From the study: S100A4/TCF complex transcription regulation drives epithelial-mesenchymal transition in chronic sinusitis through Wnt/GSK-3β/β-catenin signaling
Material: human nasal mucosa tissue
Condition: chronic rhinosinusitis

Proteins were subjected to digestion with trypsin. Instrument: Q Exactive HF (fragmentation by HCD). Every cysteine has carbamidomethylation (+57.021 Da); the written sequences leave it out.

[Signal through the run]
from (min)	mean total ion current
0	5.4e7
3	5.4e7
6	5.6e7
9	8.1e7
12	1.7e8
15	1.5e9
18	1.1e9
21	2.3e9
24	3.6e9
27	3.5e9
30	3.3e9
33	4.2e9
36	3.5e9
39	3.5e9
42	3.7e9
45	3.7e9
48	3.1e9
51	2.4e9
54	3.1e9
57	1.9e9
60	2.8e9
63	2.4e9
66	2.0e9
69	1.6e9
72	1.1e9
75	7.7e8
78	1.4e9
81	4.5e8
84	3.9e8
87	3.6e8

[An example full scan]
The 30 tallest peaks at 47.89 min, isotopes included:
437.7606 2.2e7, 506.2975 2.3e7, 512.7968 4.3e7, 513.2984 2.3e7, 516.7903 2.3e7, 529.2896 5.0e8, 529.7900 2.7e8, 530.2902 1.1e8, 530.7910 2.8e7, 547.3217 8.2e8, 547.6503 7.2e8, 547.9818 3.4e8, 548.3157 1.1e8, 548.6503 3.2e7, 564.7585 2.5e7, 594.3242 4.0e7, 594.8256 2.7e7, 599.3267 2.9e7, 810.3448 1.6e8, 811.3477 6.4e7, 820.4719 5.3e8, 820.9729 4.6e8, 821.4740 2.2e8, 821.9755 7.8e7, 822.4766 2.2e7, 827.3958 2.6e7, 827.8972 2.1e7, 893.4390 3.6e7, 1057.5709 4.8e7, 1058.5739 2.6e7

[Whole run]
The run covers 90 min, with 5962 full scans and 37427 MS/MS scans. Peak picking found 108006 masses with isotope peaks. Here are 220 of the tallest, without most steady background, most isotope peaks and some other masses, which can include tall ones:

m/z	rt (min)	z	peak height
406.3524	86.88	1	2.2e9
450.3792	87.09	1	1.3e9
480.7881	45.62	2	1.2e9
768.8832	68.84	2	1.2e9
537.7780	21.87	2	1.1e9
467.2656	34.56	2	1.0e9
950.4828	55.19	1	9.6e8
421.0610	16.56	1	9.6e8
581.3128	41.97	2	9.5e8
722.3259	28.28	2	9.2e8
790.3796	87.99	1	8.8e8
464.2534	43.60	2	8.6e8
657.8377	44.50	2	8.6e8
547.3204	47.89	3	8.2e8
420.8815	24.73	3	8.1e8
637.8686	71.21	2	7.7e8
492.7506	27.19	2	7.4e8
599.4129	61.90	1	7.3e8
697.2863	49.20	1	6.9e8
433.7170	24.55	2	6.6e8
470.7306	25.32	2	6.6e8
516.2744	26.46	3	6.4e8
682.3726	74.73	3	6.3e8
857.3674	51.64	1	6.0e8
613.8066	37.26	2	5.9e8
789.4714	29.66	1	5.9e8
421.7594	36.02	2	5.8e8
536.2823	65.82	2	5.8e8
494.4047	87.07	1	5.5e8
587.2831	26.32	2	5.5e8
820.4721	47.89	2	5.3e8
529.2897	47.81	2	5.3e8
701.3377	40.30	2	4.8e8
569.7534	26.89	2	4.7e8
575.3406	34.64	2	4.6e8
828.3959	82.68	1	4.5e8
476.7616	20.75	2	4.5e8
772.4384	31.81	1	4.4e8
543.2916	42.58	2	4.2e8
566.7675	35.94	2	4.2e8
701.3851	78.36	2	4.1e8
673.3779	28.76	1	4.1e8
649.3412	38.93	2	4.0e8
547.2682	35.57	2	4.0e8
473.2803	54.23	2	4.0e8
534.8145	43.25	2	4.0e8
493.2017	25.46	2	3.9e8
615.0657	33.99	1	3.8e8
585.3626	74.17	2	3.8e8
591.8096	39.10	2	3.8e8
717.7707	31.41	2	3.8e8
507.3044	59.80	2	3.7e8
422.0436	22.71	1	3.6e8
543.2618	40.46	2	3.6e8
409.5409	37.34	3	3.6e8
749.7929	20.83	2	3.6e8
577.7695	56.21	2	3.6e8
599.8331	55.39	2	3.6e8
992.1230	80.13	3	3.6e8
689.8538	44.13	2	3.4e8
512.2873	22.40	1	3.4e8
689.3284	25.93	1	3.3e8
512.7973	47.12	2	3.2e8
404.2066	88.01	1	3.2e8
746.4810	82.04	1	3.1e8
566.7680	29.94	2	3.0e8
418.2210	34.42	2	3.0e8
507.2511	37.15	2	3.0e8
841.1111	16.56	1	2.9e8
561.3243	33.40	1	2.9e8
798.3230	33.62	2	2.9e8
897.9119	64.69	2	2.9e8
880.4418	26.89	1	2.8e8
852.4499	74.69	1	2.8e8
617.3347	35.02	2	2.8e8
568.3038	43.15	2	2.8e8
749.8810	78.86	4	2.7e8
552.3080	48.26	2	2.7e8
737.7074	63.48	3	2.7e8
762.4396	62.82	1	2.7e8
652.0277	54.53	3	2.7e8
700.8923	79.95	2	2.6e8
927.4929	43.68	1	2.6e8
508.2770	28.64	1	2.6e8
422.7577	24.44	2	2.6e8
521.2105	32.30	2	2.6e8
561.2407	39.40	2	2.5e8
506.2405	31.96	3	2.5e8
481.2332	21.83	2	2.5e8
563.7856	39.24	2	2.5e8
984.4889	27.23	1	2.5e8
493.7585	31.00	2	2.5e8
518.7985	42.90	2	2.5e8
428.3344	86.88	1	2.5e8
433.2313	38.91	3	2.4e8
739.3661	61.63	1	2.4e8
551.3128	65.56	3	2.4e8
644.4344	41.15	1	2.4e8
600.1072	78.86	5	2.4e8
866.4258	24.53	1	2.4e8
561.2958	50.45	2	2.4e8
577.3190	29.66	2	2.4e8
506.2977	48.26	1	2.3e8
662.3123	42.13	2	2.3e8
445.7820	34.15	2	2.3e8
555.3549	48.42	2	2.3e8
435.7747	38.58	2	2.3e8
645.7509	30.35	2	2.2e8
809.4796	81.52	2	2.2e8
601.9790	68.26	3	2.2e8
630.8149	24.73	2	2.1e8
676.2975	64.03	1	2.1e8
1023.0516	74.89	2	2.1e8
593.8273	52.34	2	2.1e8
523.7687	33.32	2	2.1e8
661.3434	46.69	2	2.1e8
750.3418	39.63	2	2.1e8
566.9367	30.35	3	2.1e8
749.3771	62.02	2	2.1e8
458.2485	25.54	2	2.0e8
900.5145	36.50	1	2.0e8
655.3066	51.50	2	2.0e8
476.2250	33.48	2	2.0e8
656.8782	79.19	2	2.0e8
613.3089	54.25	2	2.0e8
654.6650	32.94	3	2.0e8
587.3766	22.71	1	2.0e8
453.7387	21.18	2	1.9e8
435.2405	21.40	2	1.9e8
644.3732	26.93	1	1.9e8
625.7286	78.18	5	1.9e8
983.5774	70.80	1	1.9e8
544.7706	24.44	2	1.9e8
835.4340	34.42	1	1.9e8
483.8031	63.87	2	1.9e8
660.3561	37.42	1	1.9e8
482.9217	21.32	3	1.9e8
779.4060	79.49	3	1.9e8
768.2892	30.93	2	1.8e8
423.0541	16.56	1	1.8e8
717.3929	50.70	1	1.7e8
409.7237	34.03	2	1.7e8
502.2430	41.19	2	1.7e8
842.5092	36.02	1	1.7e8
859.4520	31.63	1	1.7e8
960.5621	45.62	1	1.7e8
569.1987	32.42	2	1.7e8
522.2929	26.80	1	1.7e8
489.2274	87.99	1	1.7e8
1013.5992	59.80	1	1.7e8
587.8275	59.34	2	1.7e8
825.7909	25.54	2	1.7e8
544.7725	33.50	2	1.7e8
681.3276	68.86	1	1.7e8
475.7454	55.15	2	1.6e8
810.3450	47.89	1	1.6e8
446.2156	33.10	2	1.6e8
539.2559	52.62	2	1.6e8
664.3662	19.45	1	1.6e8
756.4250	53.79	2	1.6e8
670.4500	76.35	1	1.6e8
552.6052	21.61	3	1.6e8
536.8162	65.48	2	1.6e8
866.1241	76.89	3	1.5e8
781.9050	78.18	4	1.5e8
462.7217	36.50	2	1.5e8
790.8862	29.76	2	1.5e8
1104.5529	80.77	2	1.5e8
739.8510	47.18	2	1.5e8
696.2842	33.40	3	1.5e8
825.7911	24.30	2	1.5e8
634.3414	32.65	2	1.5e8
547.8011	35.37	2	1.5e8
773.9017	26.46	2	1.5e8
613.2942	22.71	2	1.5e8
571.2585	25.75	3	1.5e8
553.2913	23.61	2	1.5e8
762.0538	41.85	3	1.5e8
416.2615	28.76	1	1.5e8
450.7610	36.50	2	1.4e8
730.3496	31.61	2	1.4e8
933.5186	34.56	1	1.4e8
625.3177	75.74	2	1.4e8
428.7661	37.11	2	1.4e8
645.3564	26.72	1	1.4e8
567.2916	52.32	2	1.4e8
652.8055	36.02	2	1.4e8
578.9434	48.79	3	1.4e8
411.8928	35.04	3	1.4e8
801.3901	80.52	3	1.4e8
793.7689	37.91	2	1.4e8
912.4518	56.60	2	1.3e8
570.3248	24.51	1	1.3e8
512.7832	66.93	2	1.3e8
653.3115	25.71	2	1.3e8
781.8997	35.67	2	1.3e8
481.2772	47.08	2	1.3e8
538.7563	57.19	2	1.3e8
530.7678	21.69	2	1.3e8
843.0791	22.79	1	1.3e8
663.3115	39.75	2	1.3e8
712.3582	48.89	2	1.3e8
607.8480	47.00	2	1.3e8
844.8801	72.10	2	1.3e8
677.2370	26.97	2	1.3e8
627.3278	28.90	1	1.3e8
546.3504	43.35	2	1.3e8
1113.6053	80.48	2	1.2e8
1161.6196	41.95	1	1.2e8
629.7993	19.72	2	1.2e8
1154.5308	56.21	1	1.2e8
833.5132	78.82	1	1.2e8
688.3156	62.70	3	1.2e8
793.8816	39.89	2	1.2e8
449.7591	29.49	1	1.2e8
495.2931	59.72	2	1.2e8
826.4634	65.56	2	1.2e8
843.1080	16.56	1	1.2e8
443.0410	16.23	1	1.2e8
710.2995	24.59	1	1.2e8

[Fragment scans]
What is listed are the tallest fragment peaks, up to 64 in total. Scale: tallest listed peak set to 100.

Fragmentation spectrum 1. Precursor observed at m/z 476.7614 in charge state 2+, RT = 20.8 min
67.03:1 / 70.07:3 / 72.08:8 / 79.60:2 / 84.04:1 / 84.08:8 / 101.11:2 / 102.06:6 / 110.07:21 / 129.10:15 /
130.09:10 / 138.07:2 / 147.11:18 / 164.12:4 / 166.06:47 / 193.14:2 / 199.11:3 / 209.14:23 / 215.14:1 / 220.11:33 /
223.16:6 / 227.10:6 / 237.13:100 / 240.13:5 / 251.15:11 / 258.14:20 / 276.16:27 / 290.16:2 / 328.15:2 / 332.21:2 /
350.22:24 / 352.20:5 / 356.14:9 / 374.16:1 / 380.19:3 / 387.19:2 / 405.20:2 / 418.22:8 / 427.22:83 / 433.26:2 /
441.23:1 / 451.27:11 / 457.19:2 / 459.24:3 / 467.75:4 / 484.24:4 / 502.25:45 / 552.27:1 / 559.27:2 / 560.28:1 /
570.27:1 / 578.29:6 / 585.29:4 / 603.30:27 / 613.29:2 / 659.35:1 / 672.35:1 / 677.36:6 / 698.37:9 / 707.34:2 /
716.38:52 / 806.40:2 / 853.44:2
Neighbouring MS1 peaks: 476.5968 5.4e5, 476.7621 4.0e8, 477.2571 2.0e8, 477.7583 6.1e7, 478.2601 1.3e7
What each peak is: y1 147.11; y2 276.16; y3 405.20; y4 502.25; y5 603.30; y6 716.38; y7 853.44; y7++ 427.22; b2 237.13; b3 350.22; b4 451.27; b6 677.36; b7 806.40; y1-H2O 129.10; y1-NH3 130.09; y2-H2O 258.14; y3-H2O 387.19; y4-H2O 484.24; y5-H2O 585.29; y6-H2O 698.37; y7-H2O++ 418.22; b3-H2O 332.21; b4-H2O 433.26; b6-H2O 659.35; a2 209.14; prec-H2O++ 467.75; internal TP 199.11; internal LT 215.14; internal HL-CO 223.16; internal PE 227.10; internal HL 251.15; internal TPE 328.15; internal HLT 352.20; internal PEE 356.14; internal LTPE 441.23; internal TPEE 457.19; imm(P) 70.07; imm(V) 72.08; imm(E-H2O) 84.04; imm(K-NH3) 84.08; imm(K) 101.11; imm(E) 102.06; imm(H) 110.07
Hits:
#1 VHLTPEEK | probable
From: Hemoglobin subunit beta (HBB, P68871) (or a close relative)

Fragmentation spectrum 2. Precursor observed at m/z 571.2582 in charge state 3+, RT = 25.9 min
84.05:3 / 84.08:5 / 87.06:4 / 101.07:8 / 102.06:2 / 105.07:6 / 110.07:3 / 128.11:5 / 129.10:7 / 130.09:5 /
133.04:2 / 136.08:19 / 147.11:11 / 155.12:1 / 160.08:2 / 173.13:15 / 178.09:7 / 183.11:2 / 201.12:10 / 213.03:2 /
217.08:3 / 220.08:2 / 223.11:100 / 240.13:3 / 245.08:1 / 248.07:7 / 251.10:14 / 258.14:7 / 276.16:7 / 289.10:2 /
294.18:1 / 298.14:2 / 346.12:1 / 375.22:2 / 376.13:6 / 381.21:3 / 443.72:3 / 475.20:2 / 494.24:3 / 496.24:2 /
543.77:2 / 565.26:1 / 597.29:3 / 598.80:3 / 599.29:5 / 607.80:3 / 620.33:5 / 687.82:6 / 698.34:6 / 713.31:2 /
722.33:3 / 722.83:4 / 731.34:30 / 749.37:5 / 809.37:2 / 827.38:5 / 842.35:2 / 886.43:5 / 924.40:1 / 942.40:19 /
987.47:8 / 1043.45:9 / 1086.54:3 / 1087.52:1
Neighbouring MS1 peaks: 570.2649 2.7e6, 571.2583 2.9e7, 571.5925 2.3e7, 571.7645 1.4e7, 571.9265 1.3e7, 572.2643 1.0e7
What each peak is: y1 147.11; y2 276.16; y3 375.22; y6 620.33; y7 749.37; y8 886.43; y8++ 443.72; y9 987.47; y9++ 494.24; y10 1086.54; y10++ 543.77; y11++ 607.80; y12++ 687.82; y13++ 731.34; b2 251.10; y1-H2O 129.10; y1-NH3 130.09; y2-H2O 258.14; y11-H2O++ 598.80; y11-NH3++ 599.29; y13-H2O++ 722.33; y13-NH3++ 722.83; a2 223.11; prec-H2O+++ 565.26; internal SC-CO 220.08; internal SC 248.07; internal CQ 289.10; internal SCQ 376.13; internal SCQV 475.20; imm(E-H2O) 84.05; imm(K-NH3) 84.08; imm(Q) 101.07; imm(E) 102.06; imm(H) 110.07; imm(C(cam)) 133.04; imm(Y) 136.08
Hits:
#1 SYSCQVTHEGSTVEK | confident
From: Immunoglobulin lambda-1 light chain (P0DOX8) (or a close relative)
Apparently also in the isolation window: VTDETTDSFK (2+), giving b2 201.12; y2 294.18; y3 381.21; y4 496.24; y5 597.29; y6 698.34; y7 827.38; y8 942.40; y9 1043.45

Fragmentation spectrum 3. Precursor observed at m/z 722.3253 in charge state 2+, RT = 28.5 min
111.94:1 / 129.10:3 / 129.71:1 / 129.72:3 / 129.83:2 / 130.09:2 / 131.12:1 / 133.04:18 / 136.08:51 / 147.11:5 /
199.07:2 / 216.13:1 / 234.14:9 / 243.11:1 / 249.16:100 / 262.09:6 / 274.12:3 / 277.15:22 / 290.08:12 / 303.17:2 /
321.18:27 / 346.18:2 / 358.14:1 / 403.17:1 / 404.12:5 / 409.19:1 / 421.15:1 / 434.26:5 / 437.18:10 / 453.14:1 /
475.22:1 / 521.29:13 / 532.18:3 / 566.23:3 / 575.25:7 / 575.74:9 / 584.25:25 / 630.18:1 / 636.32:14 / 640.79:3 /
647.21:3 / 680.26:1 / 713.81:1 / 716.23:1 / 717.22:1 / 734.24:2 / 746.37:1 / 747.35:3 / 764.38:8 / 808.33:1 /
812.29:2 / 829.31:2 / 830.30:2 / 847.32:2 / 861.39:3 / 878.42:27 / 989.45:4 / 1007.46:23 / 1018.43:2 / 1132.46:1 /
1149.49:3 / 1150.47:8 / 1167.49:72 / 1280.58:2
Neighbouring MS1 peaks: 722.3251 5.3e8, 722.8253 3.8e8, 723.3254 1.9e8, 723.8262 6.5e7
What each peak is: y1 147.11; y2 234.14; y3 321.18; y4 434.26; y5 521.29; y6 636.32; y7 764.38; y8 878.42; y9 1007.46; y10 1167.49; y10++ 584.25; y11 1280.58; y11++ 640.79; b2 277.15; b3 437.18; b4 566.23; b5 680.26; b6 808.33; y1-H2O 129.10; y1-NH3 130.09; y2-H2O 216.13; y3-H2O 303.17; y7-H2O 746.37; y7-NH3 747.35; y8-NH3 861.39; y9-H2O 989.45; y10-H2O 1149.49; y10-NH3 1150.47; y10-H2O++ 575.25; y10-NH3++ 575.74; a2 249.16; a3 409.19; prec-NH3++ 713.81; internal NQ 243.11; internal CE-CO 262.09; internal IC 274.12; internal CE 290.08; internal NQD 358.14; internal CEN 404.12; internal CENQ 532.18; imm(C(cam)) 133.04; imm(Y) 136.08
Hits:
#1 YICENQDSISSK | confident
From: Albumin (ALB, P02768)

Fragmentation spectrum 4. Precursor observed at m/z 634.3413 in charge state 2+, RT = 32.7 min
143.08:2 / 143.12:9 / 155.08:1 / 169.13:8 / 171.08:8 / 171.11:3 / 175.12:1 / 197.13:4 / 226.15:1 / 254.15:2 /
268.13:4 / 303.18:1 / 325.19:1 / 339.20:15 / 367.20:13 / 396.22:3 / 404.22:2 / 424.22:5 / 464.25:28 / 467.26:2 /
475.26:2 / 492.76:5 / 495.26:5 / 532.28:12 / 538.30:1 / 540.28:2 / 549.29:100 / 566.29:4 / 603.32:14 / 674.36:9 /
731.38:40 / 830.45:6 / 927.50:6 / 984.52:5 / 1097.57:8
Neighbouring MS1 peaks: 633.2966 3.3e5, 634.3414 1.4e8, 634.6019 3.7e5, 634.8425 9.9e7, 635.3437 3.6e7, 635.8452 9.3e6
What each peak is: y1 175.12; y3 303.18; y4 404.22; y5 475.26; y6 532.28; y7 603.32; y8 674.36; y9 731.38; y10 830.45; y11 927.50; y11++ 464.25; y12 984.52; y12++ 492.76; y13 1097.57; y13++ 549.29; b2 171.11; y13-H2O++ 540.28; a2 143.12; internal AA 143.08; internal GP 155.08; internal PV-CO 169.13; internal P[+15.9949]G 171.08; internal PV 197.13; internal GPV 254.15; internal P[+15.9949]GP 268.13; internal PVGA 325.19; internal P[+15.9949]GPV 367.20; internal PVGAA 396.22; internal P[+15.9949]GPVG 424.22; internal P[+15.9949]GPVGA 495.26
Hits:
#1 GIP[+15.9949]GPVGAAGATGAR | probable
From: Collagen alpha-2(I) chain (COL1A2, P08123)

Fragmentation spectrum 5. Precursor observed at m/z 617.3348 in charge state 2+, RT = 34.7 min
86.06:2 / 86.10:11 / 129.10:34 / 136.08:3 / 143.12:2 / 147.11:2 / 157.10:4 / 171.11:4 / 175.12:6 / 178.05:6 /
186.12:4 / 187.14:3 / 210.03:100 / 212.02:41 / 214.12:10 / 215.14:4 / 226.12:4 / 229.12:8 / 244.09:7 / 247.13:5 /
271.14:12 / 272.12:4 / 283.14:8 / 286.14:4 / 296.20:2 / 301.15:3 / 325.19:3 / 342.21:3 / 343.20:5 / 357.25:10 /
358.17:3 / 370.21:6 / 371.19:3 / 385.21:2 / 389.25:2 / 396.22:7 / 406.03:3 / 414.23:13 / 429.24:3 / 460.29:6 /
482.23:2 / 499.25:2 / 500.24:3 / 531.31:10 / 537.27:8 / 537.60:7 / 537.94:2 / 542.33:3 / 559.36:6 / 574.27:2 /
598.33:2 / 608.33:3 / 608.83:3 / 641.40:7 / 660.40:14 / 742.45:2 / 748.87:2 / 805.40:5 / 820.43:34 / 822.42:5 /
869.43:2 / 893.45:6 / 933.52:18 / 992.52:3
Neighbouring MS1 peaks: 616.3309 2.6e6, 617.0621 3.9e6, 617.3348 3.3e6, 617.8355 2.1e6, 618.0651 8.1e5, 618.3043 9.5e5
What each peak is: y1 147.11; y7 820.43; y8 933.52; b3 301.15; b4 414.23; y1-H2O 129.10; b2-H2O 226.12; b3-H2O 283.14; b4-H2O 396.22; prec-H2O++ 608.33; prec-NH3++ 608.83; internal DGL 286.14; internal DAAI 371.19; imm(L/I) 86.10
Hits:
#1 KDGLRM[+15.9949]DAAIK | likely
From: Angiopoietin-1 receptor (TEK, Q02763), if the peptide is right

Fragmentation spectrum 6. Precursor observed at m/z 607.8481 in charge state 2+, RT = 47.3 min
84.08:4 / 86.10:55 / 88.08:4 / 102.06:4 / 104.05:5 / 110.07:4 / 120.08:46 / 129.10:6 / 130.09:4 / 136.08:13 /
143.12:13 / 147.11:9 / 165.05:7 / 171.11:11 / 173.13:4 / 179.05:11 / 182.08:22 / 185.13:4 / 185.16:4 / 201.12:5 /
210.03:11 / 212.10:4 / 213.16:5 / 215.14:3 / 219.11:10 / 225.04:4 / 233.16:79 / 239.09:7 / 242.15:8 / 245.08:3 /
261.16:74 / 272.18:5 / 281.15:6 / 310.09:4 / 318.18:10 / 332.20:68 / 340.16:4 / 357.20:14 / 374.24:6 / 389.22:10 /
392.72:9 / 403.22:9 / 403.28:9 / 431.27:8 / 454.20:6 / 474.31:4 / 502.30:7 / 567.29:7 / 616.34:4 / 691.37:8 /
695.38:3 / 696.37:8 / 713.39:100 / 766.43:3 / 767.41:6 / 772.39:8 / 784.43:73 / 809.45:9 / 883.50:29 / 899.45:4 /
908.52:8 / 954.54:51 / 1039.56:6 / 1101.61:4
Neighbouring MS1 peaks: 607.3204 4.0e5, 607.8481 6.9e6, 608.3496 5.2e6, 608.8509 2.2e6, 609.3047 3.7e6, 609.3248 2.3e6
What each peak is: y1 147.11; y3 374.24; y5 616.34; y6++ 357.20; y7 784.43; y7++ 392.72; y8 883.50; y9 954.54; y10 1101.61; b2 261.16; b3 332.20; b4 431.27; b5 502.30; b7 713.39; y1-H2O 129.10; y1-NH3 130.09; b7-H2O 695.38; b7-NH3 696.37; a2 233.16; a5 474.31; internal AV-CO 143.12; internal AV 171.11; internal PN 212.10; internal FA 219.11; internal AVA 242.15; internal FAV 318.18; internal PNQ 340.16; internal FAVA 389.22; internal PNQN 454.20; internal PNQNL 567.29; imm(K-NH3) 84.08; imm(L/I) 86.10; imm(F) 120.08
Hits:
#1 LFAVAPNQNLK | confident
From: Collagen alpha-2(VI) chain (COL6A2, P12110)

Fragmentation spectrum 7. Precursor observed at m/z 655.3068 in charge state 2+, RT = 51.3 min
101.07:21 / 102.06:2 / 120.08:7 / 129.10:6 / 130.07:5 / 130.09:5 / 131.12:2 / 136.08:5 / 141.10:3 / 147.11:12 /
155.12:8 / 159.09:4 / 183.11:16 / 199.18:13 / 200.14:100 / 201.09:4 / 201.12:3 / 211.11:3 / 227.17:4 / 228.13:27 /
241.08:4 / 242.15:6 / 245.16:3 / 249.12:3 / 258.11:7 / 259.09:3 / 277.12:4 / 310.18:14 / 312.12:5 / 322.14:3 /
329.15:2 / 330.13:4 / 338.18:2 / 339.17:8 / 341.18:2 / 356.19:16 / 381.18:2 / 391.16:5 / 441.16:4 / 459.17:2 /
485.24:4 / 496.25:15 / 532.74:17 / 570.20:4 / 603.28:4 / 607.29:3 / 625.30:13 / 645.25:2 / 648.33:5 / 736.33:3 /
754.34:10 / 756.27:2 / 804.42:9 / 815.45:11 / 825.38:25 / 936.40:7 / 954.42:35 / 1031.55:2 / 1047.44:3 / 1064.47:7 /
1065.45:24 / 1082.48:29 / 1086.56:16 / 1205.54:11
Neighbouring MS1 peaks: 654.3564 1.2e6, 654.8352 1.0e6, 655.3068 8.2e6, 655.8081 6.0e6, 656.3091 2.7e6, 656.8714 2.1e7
What each peak is: y1 147.11; y2 310.18; y3 496.25; y4 625.30; y5 754.34; y6 825.38; y7 954.42; y8 1082.48; b2 228.13; b3 356.19; b4 485.24; y1-H2O 129.10; y1-NH3 130.09; y4-H2O 607.29; y5-H2O 736.33; y7-H2O 936.40; y8-H2O 1064.47; y8-NH3 1065.45; y8-H2O++ 532.74; b2-NH3 211.11; b3-H2O 338.18; b3-NH3 339.17; a2 200.14; internal EA 201.09; internal EE-H2O 241.08; internal LQ 242.15; internal QE 258.11; internal EE 259.09; internal EAE-H2O 312.12; internal QEA 329.15; internal EAE 330.13; internal EAEE 459.17; imm(Q) 101.07; imm(E) 102.06; imm(Y) 136.08; imm(W) 159.09
Hits:
#1 NLQEAEEWYK | confident
From: Vimentin (VIM, P08670) (or a close relative)

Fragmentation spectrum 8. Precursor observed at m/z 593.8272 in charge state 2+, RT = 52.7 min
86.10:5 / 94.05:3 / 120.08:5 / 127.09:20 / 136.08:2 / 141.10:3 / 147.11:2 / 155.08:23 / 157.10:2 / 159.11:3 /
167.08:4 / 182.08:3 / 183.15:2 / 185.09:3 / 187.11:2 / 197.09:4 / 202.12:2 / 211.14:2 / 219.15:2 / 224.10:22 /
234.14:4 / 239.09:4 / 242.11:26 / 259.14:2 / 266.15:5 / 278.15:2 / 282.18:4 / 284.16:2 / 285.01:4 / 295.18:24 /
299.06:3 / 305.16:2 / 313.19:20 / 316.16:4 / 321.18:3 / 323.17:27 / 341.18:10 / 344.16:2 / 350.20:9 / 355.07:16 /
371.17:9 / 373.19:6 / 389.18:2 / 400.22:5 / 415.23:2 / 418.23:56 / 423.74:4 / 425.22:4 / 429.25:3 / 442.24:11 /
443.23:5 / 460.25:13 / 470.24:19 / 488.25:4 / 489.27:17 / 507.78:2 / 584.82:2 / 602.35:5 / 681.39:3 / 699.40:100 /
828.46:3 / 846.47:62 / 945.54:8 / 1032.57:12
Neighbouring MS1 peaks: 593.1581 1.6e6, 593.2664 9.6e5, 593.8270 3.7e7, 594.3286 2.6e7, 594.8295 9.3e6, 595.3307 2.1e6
What each peak is: y1 147.11; y2 234.14; y3 321.18; y4 418.23; y5 489.27; y6 602.35; y7 699.40; y7++ 350.20; y8 846.47; y8++ 423.74; y9 945.54; y10 1032.57; b2 155.08; b3 242.11; b4 341.18; b5 488.25; y4-H2O 400.22; y7-H2O 681.39; y8-H2O 828.46; y10-H2O++ 507.78; b3-H2O 224.10; b4-H2O 323.17; b5-H2O 470.24; a2 127.09; a4 313.19; a5 460.25; prec-H2O++ 584.82; internal PS-CO 157.10; internal SV-CO 159.11; internal PS-H2O 167.08; internal PL-CO 183.15; internal PS 185.09; internal SV 187.11; internal PL 211.14; internal PSV-H2O 266.15; internal PLA 282.18; internal PSV 284.16; internal FPLA 429.25; imm(L/I) 86.10; imm(F) 120.08
Hits:
#1 GPSVFPLAPSSK | confident
From: Immunoglobulin gamma-1 heavy chain (P0DOX5) (or a close relative)

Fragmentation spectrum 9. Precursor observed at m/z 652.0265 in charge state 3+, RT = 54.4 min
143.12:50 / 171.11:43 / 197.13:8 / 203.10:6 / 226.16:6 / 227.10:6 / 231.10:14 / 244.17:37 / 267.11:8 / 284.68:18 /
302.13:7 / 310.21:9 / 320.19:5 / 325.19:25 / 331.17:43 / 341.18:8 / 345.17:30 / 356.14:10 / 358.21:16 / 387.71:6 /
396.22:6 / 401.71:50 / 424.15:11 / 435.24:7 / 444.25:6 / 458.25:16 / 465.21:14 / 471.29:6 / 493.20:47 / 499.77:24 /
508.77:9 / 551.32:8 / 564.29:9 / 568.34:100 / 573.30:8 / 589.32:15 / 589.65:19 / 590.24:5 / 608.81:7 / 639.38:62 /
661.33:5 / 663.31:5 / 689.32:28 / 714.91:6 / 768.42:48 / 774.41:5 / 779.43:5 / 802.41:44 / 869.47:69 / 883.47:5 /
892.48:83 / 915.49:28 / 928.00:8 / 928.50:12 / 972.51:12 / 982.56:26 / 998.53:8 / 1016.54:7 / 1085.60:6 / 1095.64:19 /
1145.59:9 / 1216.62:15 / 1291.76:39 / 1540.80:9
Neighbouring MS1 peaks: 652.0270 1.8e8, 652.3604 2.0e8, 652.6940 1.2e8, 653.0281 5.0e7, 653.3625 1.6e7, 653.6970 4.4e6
What each peak is: y2 244.17; y3 358.21; y4 471.29; y5 568.34; y5++ 284.68; y6 639.38; y6++ 320.19; y7 768.42; y8 869.47; y8++ 435.24; y9 982.56; y10 1095.64; y12 1291.76; y13++ 714.91; y14++ 779.43; y16++ 892.48; y17++ 928.00; b2 171.11; b6 663.31; b9 972.51; b10 1085.60; y2-H2O 226.16; y3-NH3 341.18; y5-NH3 551.32; y16-H2O++ 883.47; a2 143.12; internal PV 197.13; internal TE-CO 203.10; internal PE 227.10; internal TE 231.10; internal EH 267.11; internal TEA 302.13; internal PVL 310.21; internal PLN 325.19; internal PEE 356.14; internal APLN 396.22; internal PEEH 493.20; internal PEEHPV 689.32; y17++ isotope 928.50
Hits:
#1 VAPEEHPVLLTEAPLNPK | confident
From: Actin, cytoplasmic 1 (ACTB, P60709) (or a close relative)

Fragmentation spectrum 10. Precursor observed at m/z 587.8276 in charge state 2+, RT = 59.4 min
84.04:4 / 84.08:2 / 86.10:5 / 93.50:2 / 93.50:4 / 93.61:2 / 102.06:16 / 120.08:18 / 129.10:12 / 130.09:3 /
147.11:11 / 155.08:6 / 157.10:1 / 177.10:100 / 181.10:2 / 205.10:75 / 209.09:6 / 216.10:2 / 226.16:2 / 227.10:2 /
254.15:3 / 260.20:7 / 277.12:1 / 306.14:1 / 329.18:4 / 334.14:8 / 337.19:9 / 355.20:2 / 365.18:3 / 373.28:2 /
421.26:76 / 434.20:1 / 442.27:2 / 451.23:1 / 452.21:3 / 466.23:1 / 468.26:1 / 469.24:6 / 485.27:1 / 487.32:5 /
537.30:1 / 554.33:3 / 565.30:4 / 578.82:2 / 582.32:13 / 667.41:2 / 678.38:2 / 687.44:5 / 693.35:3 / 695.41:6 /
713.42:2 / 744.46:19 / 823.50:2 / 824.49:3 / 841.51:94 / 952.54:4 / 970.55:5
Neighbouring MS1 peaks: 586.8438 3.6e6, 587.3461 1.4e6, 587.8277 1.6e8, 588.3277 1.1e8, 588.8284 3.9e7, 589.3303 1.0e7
What each peak is: y1 147.11; y2 260.20; y3 373.28; y4 487.32; y6 687.44; y7 744.46; y8 841.51; y8++ 421.26; y9 970.55; b2 205.10; b3 334.14; y1-H2O 129.10; y1-NH3 130.09; y8-H2O 823.50; y8-NH3 824.49; y9-H2O 952.54; a2 177.10; a3 306.14; prec-H2O++ 578.82; internal PG 155.08; internal GV 157.10; internal EP-H2O 209.09; internal TN 216.10; internal EP 227.10; internal PGV 254.15; internal FE 277.12; internal TNI 329.18; internal PGVT 355.20; internal TNIL 442.27; internal PGVTN 469.24; internal PGVTNI 582.32; imm(E-H2O) 84.04; imm(K-NH3) 84.08; imm(L/I) 86.10; imm(E) 102.06; imm(F) 120.08
Hits:
#1 GFEPGVTNILK | confident
From: Periostin (POSTN, Q15063)

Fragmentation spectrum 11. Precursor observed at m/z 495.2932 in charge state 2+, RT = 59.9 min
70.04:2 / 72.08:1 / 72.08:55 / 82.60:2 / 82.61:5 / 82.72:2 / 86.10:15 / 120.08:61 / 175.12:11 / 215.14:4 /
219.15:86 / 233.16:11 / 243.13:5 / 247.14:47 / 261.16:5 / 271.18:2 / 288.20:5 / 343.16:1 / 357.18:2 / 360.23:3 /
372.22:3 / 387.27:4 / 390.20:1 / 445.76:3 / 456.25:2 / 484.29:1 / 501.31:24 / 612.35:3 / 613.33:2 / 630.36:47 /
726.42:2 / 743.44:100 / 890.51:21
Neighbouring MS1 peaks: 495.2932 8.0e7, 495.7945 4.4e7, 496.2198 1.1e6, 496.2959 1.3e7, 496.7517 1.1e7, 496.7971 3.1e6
What each peak is: y1 175.12; y2 288.20; y3 387.27; y4 501.31; y5 630.36; y6 743.44; y6++ 372.22; y7 890.51; y7++ 445.76; b2 247.14; b3 360.23; y2-NH3 271.18; y4-NH3 484.29; y5-H2O 612.35; y5-NH3 613.33; y6-NH3 726.42; a2 219.15; internal LE-CO 215.14; internal FL-CO 233.16; internal LE 243.13; internal FL 261.16; internal ENV 343.16; internal LEN 357.18; internal FLE 390.20; internal LENV 456.25; imm(V) 72.08; imm(L/I) 86.10; imm(F) 120.08
Hits:
#1 VFLENVIR | confident
From: Histone H4 (H4C1, P62805)

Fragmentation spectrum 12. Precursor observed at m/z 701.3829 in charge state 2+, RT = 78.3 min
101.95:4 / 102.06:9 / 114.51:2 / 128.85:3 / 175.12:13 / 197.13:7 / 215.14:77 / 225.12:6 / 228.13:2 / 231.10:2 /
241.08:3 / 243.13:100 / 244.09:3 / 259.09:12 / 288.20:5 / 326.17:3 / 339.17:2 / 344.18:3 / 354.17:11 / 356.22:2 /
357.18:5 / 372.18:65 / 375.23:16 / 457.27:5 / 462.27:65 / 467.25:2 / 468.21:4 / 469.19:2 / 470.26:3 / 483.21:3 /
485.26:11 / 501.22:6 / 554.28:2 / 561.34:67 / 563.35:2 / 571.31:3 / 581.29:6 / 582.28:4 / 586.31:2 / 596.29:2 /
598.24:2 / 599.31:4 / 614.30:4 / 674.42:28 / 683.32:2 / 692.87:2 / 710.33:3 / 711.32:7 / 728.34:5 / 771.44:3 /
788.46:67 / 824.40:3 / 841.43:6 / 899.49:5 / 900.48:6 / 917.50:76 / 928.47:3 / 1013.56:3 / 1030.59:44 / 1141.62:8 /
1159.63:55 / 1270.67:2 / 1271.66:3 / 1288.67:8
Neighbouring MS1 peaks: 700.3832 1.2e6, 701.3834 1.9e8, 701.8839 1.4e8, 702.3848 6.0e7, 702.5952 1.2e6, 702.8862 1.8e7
What each peak is: y1 175.12; y2 288.20; y3 375.23; y4 462.27; y5 561.34; y6 674.42; y7 788.46; y8 917.50; y9 1030.59; y10 1159.63; y11 1288.67; b2 243.13; b3 372.18; b4 485.26; b5 614.30; b6 728.34; b7 841.43; y7-NH3 771.44; y8-H2O 899.49; y8-NH3 900.48; y9-NH3 1013.56; y10-H2O 1141.62; y10-H2O++ 571.31; y11-H2O 1270.67; y11-NH3 1271.66; b2-H2O 225.12; b3-H2O 354.17; b4-H2O 467.25; b5-H2O 596.29; b6-H2O 710.33; b6-NH3 711.32; b7-NH3 824.40; a2 215.14; a3 344.18; a4 457.27; a5 586.31; prec-NH3++ 692.87; internal NL 228.13; internal EE-CO 231.10; internal EE-H2O 241.08; internal EN 244.09; internal EE 259.09; internal LEN-H2O 339.17; internal LEN 357.18; internal LENL 470.26; internal EELE 501.22; imm(E) 102.06
Hits:
#1 LEELENLVSSLR | confident
From: Tenascin (TNC, P24821)

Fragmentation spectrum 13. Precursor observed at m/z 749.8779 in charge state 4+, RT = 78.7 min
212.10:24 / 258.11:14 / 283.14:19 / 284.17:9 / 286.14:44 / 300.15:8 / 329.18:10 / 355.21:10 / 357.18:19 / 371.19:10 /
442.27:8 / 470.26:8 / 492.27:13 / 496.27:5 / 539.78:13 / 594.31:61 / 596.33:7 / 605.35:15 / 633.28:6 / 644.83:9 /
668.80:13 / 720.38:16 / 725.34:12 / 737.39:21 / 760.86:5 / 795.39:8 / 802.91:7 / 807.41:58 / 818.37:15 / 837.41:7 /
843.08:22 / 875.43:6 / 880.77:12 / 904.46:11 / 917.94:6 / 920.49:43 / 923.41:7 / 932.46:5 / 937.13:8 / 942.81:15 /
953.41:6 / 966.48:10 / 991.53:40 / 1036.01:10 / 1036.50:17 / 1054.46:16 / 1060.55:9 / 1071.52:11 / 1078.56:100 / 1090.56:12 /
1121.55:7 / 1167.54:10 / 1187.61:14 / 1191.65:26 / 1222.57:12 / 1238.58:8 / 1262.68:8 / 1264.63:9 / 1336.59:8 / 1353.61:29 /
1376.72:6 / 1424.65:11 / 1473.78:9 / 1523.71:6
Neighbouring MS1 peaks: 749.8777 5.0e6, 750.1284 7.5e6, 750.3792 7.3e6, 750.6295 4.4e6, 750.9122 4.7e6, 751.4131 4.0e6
What each peak is: y2 284.17; y3 355.21; y4 492.27; y5 605.35; y6 720.38; y7 807.41; y8 920.49; y9 991.53; y9++ 496.27; y10 1078.56; y10++ 539.78; y11 1191.65; y11++ 596.33; y12 1262.68; y13 1376.72; y14 1473.78; y14++ 737.39; y15++ 802.91; y17++ 917.94; y19++ 1036.01; y20++ 1071.52; y24+++ 843.08; y25+++ 880.77; y26+++ 904.46; y27+++ 942.81; y28+++ 966.48; b3 286.14; b4 357.18; b5 470.26; b15 1523.71; y10-H2O 1060.55; a4 329.18; a5 442.27; internal PN 212.10; internal ADA 258.11; internal PNA 283.14; internal DAL 300.15; internal ADAL 371.19; y19++ isotope 1036.50
Hits:
#1 VADALTNAVAHVDDMPNALSALSDLHAHK | confident
From: Hemoglobin subunit alpha (HBA1, P69905) (or a close relative)

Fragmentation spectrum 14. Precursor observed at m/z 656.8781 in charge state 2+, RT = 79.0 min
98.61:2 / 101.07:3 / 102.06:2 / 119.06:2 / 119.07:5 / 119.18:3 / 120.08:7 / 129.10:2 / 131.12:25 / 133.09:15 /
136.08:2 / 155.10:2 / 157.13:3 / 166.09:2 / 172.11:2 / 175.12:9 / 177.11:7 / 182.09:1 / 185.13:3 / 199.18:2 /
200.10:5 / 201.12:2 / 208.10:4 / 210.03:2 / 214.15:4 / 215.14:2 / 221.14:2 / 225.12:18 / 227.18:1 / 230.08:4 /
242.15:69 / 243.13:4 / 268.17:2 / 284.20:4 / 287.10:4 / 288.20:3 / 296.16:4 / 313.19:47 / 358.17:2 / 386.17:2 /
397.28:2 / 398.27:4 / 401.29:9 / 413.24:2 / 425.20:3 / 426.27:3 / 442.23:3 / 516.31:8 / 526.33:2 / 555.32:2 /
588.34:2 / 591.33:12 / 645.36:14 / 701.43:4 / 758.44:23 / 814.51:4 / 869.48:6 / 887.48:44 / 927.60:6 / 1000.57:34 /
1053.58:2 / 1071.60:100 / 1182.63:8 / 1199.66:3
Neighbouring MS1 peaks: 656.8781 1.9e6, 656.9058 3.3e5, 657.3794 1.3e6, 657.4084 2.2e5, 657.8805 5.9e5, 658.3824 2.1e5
What each peak is: y1 175.12; y2 288.20; y3 401.29; y4 516.31; y5 645.36; y6 758.44; y7 887.48; y8 1000.57; y9 1071.60; y10 1199.66; b2 242.15; b3 313.19; b4 426.27; b5 555.32; y7-H2O 869.48; y9-H2O 1053.58; y10-NH3 1182.63; y10-H2O++ 591.33; b2-NH3 225.12; b3-NH3 296.16; a2 214.15; a4 398.27; internal AI-CO 157.13; internal QA-CO 172.11; internal AI 185.13; internal LL-CO 199.18; internal QA 200.10; internal LL 227.18; internal QAIE 442.23; imm(Q) 101.07; imm(E) 102.06
Hits:
#1 IQAIELEDLLR | confident
From: Biglycan (BGN, P21810)

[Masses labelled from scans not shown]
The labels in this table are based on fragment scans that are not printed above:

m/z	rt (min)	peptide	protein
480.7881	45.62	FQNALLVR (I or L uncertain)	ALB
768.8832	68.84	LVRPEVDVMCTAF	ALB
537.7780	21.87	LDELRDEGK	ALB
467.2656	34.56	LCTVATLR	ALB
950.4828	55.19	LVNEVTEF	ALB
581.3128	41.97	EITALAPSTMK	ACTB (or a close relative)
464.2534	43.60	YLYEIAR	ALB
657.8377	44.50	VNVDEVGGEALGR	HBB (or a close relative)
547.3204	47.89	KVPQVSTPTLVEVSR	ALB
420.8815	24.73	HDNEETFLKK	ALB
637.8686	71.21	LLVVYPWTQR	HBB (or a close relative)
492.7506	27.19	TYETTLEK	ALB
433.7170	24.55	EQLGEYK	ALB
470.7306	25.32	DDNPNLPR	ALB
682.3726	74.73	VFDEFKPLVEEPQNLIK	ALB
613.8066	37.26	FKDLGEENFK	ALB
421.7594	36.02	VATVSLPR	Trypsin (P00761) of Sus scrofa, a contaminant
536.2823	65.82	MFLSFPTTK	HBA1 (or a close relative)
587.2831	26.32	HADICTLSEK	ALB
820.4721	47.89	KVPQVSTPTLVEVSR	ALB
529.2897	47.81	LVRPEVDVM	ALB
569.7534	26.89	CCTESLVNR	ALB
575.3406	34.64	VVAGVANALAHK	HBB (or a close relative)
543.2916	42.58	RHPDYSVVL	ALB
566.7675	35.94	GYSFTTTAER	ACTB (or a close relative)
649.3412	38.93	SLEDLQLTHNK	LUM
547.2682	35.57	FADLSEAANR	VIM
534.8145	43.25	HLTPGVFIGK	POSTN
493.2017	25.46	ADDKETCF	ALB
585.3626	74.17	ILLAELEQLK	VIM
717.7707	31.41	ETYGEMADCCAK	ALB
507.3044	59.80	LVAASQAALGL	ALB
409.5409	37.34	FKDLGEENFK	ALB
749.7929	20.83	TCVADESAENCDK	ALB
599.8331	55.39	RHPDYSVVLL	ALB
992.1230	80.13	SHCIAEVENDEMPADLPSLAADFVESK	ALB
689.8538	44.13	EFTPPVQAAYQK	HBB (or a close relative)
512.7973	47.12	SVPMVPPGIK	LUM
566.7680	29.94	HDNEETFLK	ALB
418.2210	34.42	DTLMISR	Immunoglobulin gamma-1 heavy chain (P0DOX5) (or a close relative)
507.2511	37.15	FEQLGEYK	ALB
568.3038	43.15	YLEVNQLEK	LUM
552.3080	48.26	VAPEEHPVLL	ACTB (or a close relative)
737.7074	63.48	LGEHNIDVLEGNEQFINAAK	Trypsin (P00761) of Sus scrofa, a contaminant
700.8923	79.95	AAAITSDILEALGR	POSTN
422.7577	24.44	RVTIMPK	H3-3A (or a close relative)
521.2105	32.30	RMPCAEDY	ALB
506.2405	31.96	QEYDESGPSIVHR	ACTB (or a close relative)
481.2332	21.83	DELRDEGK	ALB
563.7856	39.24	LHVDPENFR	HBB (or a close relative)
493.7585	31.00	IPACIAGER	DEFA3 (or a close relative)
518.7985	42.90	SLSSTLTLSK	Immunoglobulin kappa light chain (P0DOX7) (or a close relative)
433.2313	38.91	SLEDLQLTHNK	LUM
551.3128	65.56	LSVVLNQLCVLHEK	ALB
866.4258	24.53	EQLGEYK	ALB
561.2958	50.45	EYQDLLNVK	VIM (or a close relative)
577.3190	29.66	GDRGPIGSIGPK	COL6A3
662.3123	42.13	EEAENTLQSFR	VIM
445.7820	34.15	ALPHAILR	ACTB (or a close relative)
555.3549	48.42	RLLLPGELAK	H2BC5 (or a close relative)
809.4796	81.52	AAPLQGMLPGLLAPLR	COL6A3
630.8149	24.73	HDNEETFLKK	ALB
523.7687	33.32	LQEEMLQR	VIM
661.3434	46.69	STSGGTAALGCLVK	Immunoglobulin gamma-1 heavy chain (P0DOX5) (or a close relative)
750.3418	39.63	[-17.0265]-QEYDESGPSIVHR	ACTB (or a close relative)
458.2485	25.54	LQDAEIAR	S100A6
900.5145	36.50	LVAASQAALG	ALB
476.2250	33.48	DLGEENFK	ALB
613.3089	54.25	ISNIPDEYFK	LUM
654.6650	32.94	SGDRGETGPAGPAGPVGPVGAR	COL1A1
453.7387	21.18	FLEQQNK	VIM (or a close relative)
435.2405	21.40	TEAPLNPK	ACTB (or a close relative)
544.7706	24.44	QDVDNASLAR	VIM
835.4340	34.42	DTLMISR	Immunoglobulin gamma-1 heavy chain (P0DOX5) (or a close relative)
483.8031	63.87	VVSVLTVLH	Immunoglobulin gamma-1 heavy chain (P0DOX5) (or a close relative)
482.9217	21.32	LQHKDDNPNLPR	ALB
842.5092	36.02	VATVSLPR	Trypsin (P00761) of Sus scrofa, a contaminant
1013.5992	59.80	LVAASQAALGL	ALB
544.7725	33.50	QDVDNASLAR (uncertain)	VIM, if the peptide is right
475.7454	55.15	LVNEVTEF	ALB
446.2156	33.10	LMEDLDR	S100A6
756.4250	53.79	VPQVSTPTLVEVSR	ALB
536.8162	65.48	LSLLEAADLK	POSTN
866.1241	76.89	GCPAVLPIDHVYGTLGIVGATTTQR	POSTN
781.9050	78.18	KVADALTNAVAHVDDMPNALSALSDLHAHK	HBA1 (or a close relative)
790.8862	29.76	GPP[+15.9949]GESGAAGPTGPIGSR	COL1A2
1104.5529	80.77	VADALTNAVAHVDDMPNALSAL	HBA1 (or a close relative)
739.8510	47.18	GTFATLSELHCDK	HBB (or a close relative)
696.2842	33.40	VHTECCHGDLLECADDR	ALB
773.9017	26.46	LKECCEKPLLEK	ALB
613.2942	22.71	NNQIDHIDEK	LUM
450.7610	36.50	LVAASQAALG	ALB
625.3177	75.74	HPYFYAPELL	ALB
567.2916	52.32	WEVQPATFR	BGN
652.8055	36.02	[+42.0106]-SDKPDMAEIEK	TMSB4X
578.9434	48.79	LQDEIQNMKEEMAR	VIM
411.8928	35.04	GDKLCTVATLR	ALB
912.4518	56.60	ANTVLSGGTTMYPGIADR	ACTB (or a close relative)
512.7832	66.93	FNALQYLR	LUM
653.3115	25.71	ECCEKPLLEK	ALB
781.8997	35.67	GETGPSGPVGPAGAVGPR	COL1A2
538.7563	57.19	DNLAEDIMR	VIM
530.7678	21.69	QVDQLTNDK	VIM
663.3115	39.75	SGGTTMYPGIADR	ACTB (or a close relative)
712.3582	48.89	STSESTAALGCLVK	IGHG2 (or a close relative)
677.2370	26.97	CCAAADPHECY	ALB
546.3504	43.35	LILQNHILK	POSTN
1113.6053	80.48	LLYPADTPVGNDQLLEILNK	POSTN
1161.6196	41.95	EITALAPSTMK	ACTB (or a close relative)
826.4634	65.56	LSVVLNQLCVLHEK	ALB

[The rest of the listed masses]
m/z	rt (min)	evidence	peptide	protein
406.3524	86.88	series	likely an ethoxylated polymer, in a series 44.026 Da apart in neutral mass	-
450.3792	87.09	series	likely an ethoxylated polymer, in a series 44.026 Da apart in neutral mass	-
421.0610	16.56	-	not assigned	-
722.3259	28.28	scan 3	YICENQDSISSK	ALB
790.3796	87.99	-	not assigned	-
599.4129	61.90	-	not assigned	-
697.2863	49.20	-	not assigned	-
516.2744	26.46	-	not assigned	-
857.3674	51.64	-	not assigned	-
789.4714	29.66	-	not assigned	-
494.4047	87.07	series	likely an ethoxylated polymer, in a series 44.026 Da apart in neutral mass	-
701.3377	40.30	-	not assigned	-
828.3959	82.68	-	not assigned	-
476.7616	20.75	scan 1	VHLTPEEK	HBB (or a close relative)
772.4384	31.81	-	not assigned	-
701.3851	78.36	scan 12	LEELENLVSSLR	TNC
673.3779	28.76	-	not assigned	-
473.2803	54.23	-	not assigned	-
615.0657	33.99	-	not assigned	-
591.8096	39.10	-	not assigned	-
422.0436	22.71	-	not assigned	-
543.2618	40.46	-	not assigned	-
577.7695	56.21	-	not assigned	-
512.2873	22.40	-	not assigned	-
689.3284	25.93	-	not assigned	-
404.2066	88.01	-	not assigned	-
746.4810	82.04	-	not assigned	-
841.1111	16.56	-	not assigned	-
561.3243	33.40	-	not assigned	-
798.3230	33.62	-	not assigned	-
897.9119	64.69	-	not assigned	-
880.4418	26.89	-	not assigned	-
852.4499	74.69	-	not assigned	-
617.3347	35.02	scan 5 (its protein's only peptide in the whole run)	KDGLRM[+15.9949]DAAIK (uncertain)	TEK, if the peptide is right (rests on one peptide)
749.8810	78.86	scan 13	VADALTNAVAHVDDMPNALSALSDLHAHK	HBA1 (or a close relative)
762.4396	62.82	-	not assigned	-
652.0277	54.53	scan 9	VAPEEHPVLLTEAPLNPK	ACTB (or a close relative)
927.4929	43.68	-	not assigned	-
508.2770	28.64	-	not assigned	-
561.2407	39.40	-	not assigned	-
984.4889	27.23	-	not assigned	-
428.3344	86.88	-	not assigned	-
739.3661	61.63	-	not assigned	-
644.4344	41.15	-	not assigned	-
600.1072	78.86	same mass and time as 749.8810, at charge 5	VADALTNAVAHVDDMPNALSALSDLHAHK	HBA1 (or a close relative)
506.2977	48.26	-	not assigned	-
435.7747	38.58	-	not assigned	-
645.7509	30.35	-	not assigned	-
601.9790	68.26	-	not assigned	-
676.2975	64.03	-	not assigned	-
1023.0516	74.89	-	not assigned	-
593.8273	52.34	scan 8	GPSVFPLAPSSK	Immunoglobulin gamma-1 heavy chain (P0DOX5) (or a close relative)
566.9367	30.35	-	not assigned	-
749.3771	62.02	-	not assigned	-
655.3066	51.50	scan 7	NLQEAEEWYK	VIM (or a close relative)
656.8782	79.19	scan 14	IQAIELEDLLR	BGN
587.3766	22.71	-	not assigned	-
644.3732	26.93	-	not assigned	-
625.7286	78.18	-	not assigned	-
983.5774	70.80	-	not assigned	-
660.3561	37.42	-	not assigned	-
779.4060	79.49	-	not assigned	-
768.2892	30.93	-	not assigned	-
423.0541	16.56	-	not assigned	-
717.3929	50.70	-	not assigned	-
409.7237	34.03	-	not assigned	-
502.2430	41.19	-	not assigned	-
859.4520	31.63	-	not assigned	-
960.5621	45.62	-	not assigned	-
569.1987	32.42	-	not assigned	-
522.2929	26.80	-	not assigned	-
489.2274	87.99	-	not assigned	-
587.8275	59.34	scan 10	GFEPGVTNILK	POSTN
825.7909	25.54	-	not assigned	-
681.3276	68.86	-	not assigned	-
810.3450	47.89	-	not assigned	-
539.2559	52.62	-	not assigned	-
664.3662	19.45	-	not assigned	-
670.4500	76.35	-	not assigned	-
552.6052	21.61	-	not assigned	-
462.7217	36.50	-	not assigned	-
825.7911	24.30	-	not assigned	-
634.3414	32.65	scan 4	GIP[+15.9949]GPVGAAGATGAR	COL1A2
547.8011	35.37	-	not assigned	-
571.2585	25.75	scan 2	SYSCQVTHEGSTVEK	Immunoglobulin lambda-1 light chain (P0DOX8) (or a close relative)
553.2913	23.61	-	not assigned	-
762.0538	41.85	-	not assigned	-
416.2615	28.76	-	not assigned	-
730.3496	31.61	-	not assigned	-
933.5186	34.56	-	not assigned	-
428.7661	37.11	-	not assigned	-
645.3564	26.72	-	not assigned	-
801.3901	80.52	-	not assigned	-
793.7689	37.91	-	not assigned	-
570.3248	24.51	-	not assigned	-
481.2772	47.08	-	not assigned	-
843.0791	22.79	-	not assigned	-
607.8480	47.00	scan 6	LFAVAPNQNLK	COL6A2
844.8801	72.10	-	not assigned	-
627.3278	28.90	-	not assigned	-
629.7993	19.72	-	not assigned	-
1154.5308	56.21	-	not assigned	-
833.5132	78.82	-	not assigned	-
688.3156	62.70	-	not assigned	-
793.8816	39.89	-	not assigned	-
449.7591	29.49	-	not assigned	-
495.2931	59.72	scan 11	VFLENVIR	H4C1
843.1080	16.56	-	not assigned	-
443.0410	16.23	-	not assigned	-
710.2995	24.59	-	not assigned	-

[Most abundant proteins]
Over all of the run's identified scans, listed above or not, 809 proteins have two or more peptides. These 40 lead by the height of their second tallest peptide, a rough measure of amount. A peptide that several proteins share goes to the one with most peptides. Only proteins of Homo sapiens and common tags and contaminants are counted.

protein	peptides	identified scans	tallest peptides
Albumin (ALB, P02768)	179	704	1.2e9 1.2e9 1.1e9
Hemoglobin subunit beta (HBB, P68871)	38	141	8.6e8 7.7e8 4.6e8
Actin, cytoplasmic 1 (ACTB, P60709)	73	230	9.5e8 6.6e8 4.5e8
Vimentin (VIM, P08670)	70	202	4.0e8 3.8e8 2.4e8
Hemoglobin subunit alpha (HBA1, P69905)	42	145	5.8e8 3.4e8 2.7e8
Lumican (LUM, P51884)	42	123	4.0e8 3.2e8 2.8e8
Trypsin (P00761, Sus scrofa), a common contaminant	18	58	5.8e8 2.7e8 2.2e8
Periostin (POSTN, Q15063)	105	254	4.0e8 2.6e8 1.7e8
Collagen alpha-3(VI) chain (COL6A3, P12111)	181	366	2.4e8 2.2e8 1.2e8
Immunoglobulin gamma-1 heavy chain (P0DOX5)	44	158	3.0e8 2.1e8 2.1e8
Tenascin (TNC, P24821)	115	238	4.1e8 1.7e8 1.1e8
Protein S100-A6 (S100A6, P06703)	7	14	2.0e8 1.6e8 5.9e7
Collagen alpha-2(I) chain (COL1A2, P08123)	34	78	1.5e8 1.5e8 1.3e8
Histone H2B type 1-D (H2BC5, P58876) (or a close relative)	16	33	2.3e8 1.5e8 7.0e7
Biglycan (BGN, P21810)	27	63	2.0e8 1.4e8 5.8e7
Histone H2A type 1-D (H2AC7, P20671) (or a close relative)	18	32	4.8e8 1.4e8 7.6e7
Immunoglobulin kappa light chain (P0DOX7)	27	91	2.5e8 1.2e8 1.2e8
Immunoglobulin heavy constant gamma 2 (IGHG2, P01859)	20	86	1.3e8 1.1e8 9.2e7
Immunoglobulin lambda-1 light chain (P0DOX8) (or a close relative)	14	52	1.5e8 1.1e8 4.5e7
Collagen alpha-1(I) chain (COL1A1, P02452)	34	85	2.0e8 9.9e7 6.6e7
Serotransferrin (TF, P02787)	66	128	9.5e7 9.0e7 8.9e7
Serum amyloid P-component (APCS, P02743)	11	23	9.7e7 9.0e7 8.6e7
Stromelysin-2 (MMP10, P09238)	40	106	9.9e7 8.2e7 7.9e7
Actin, aortic smooth muscle (ACTA2, P62736) (or a close relative)	24	52	7.9e7 7.7e7 5.4e7
Myosin light polypeptide 6 (MYL6, P60660)	13	29	8.0e7 7.7e7 3.2e7
Histone H3.3 (H3-3A, P84243)	12	21	2.6e8 7.6e7 5.6e7
Collagen alpha-2(VI) chain (COL6A2, P12110)	35	73	1.3e8 7.4e7 5.5e7
Collagen alpha-1(VI) chain (COL6A1, P12109)	67	125	7.2e7 7.0e7 6.0e7
Immunoglobulin heavy constant alpha 1 (IGHA1, P01876)	20	46	8.1e7 6.9e7 6.6e7
Alpha-actinin-4 (ACTN4, O43707)	58	105	1.1e8 6.5e7 3.5e7
Histone H4 (H4C1, P62805)	8	20	1.2e8 6.3e7 3.3e7
Annexin A2 (ANXA2, P07355)	33	63	6.6e7 6.1e7 3.9e7
Annexin A5 (ANXA5, P08758)	19	33	1.1e8 5.9e7 4.3e7
Galectin-1 (LGALS1, P09382)	11	35	8.6e7 5.7e7 4.0e7
Fibronectin (FN1, P02751)	112	227	5.6e7 5.5e7 5.0e7
Decorin (DCN, P07585)	17	33	5.6e7 5.0e7 2.6e7
Glyceraldehyde-3-phosphate dehydrogenase (GAPDH, P04406)	35	74	6.4e7 4.8e7 4.7e7
Tropomyosin alpha-4 chain (TPM4, P67936)	28	56	1.2e8 4.5e7 2.9e7
Transgelin (TAGLN, Q01995)	17	39	6.5e7 4.5e7 4.2e7
14-3-3 protein zeta/delta (YWHAZ, P63104)	22	35	9.0e7 4.4e7 2.6e7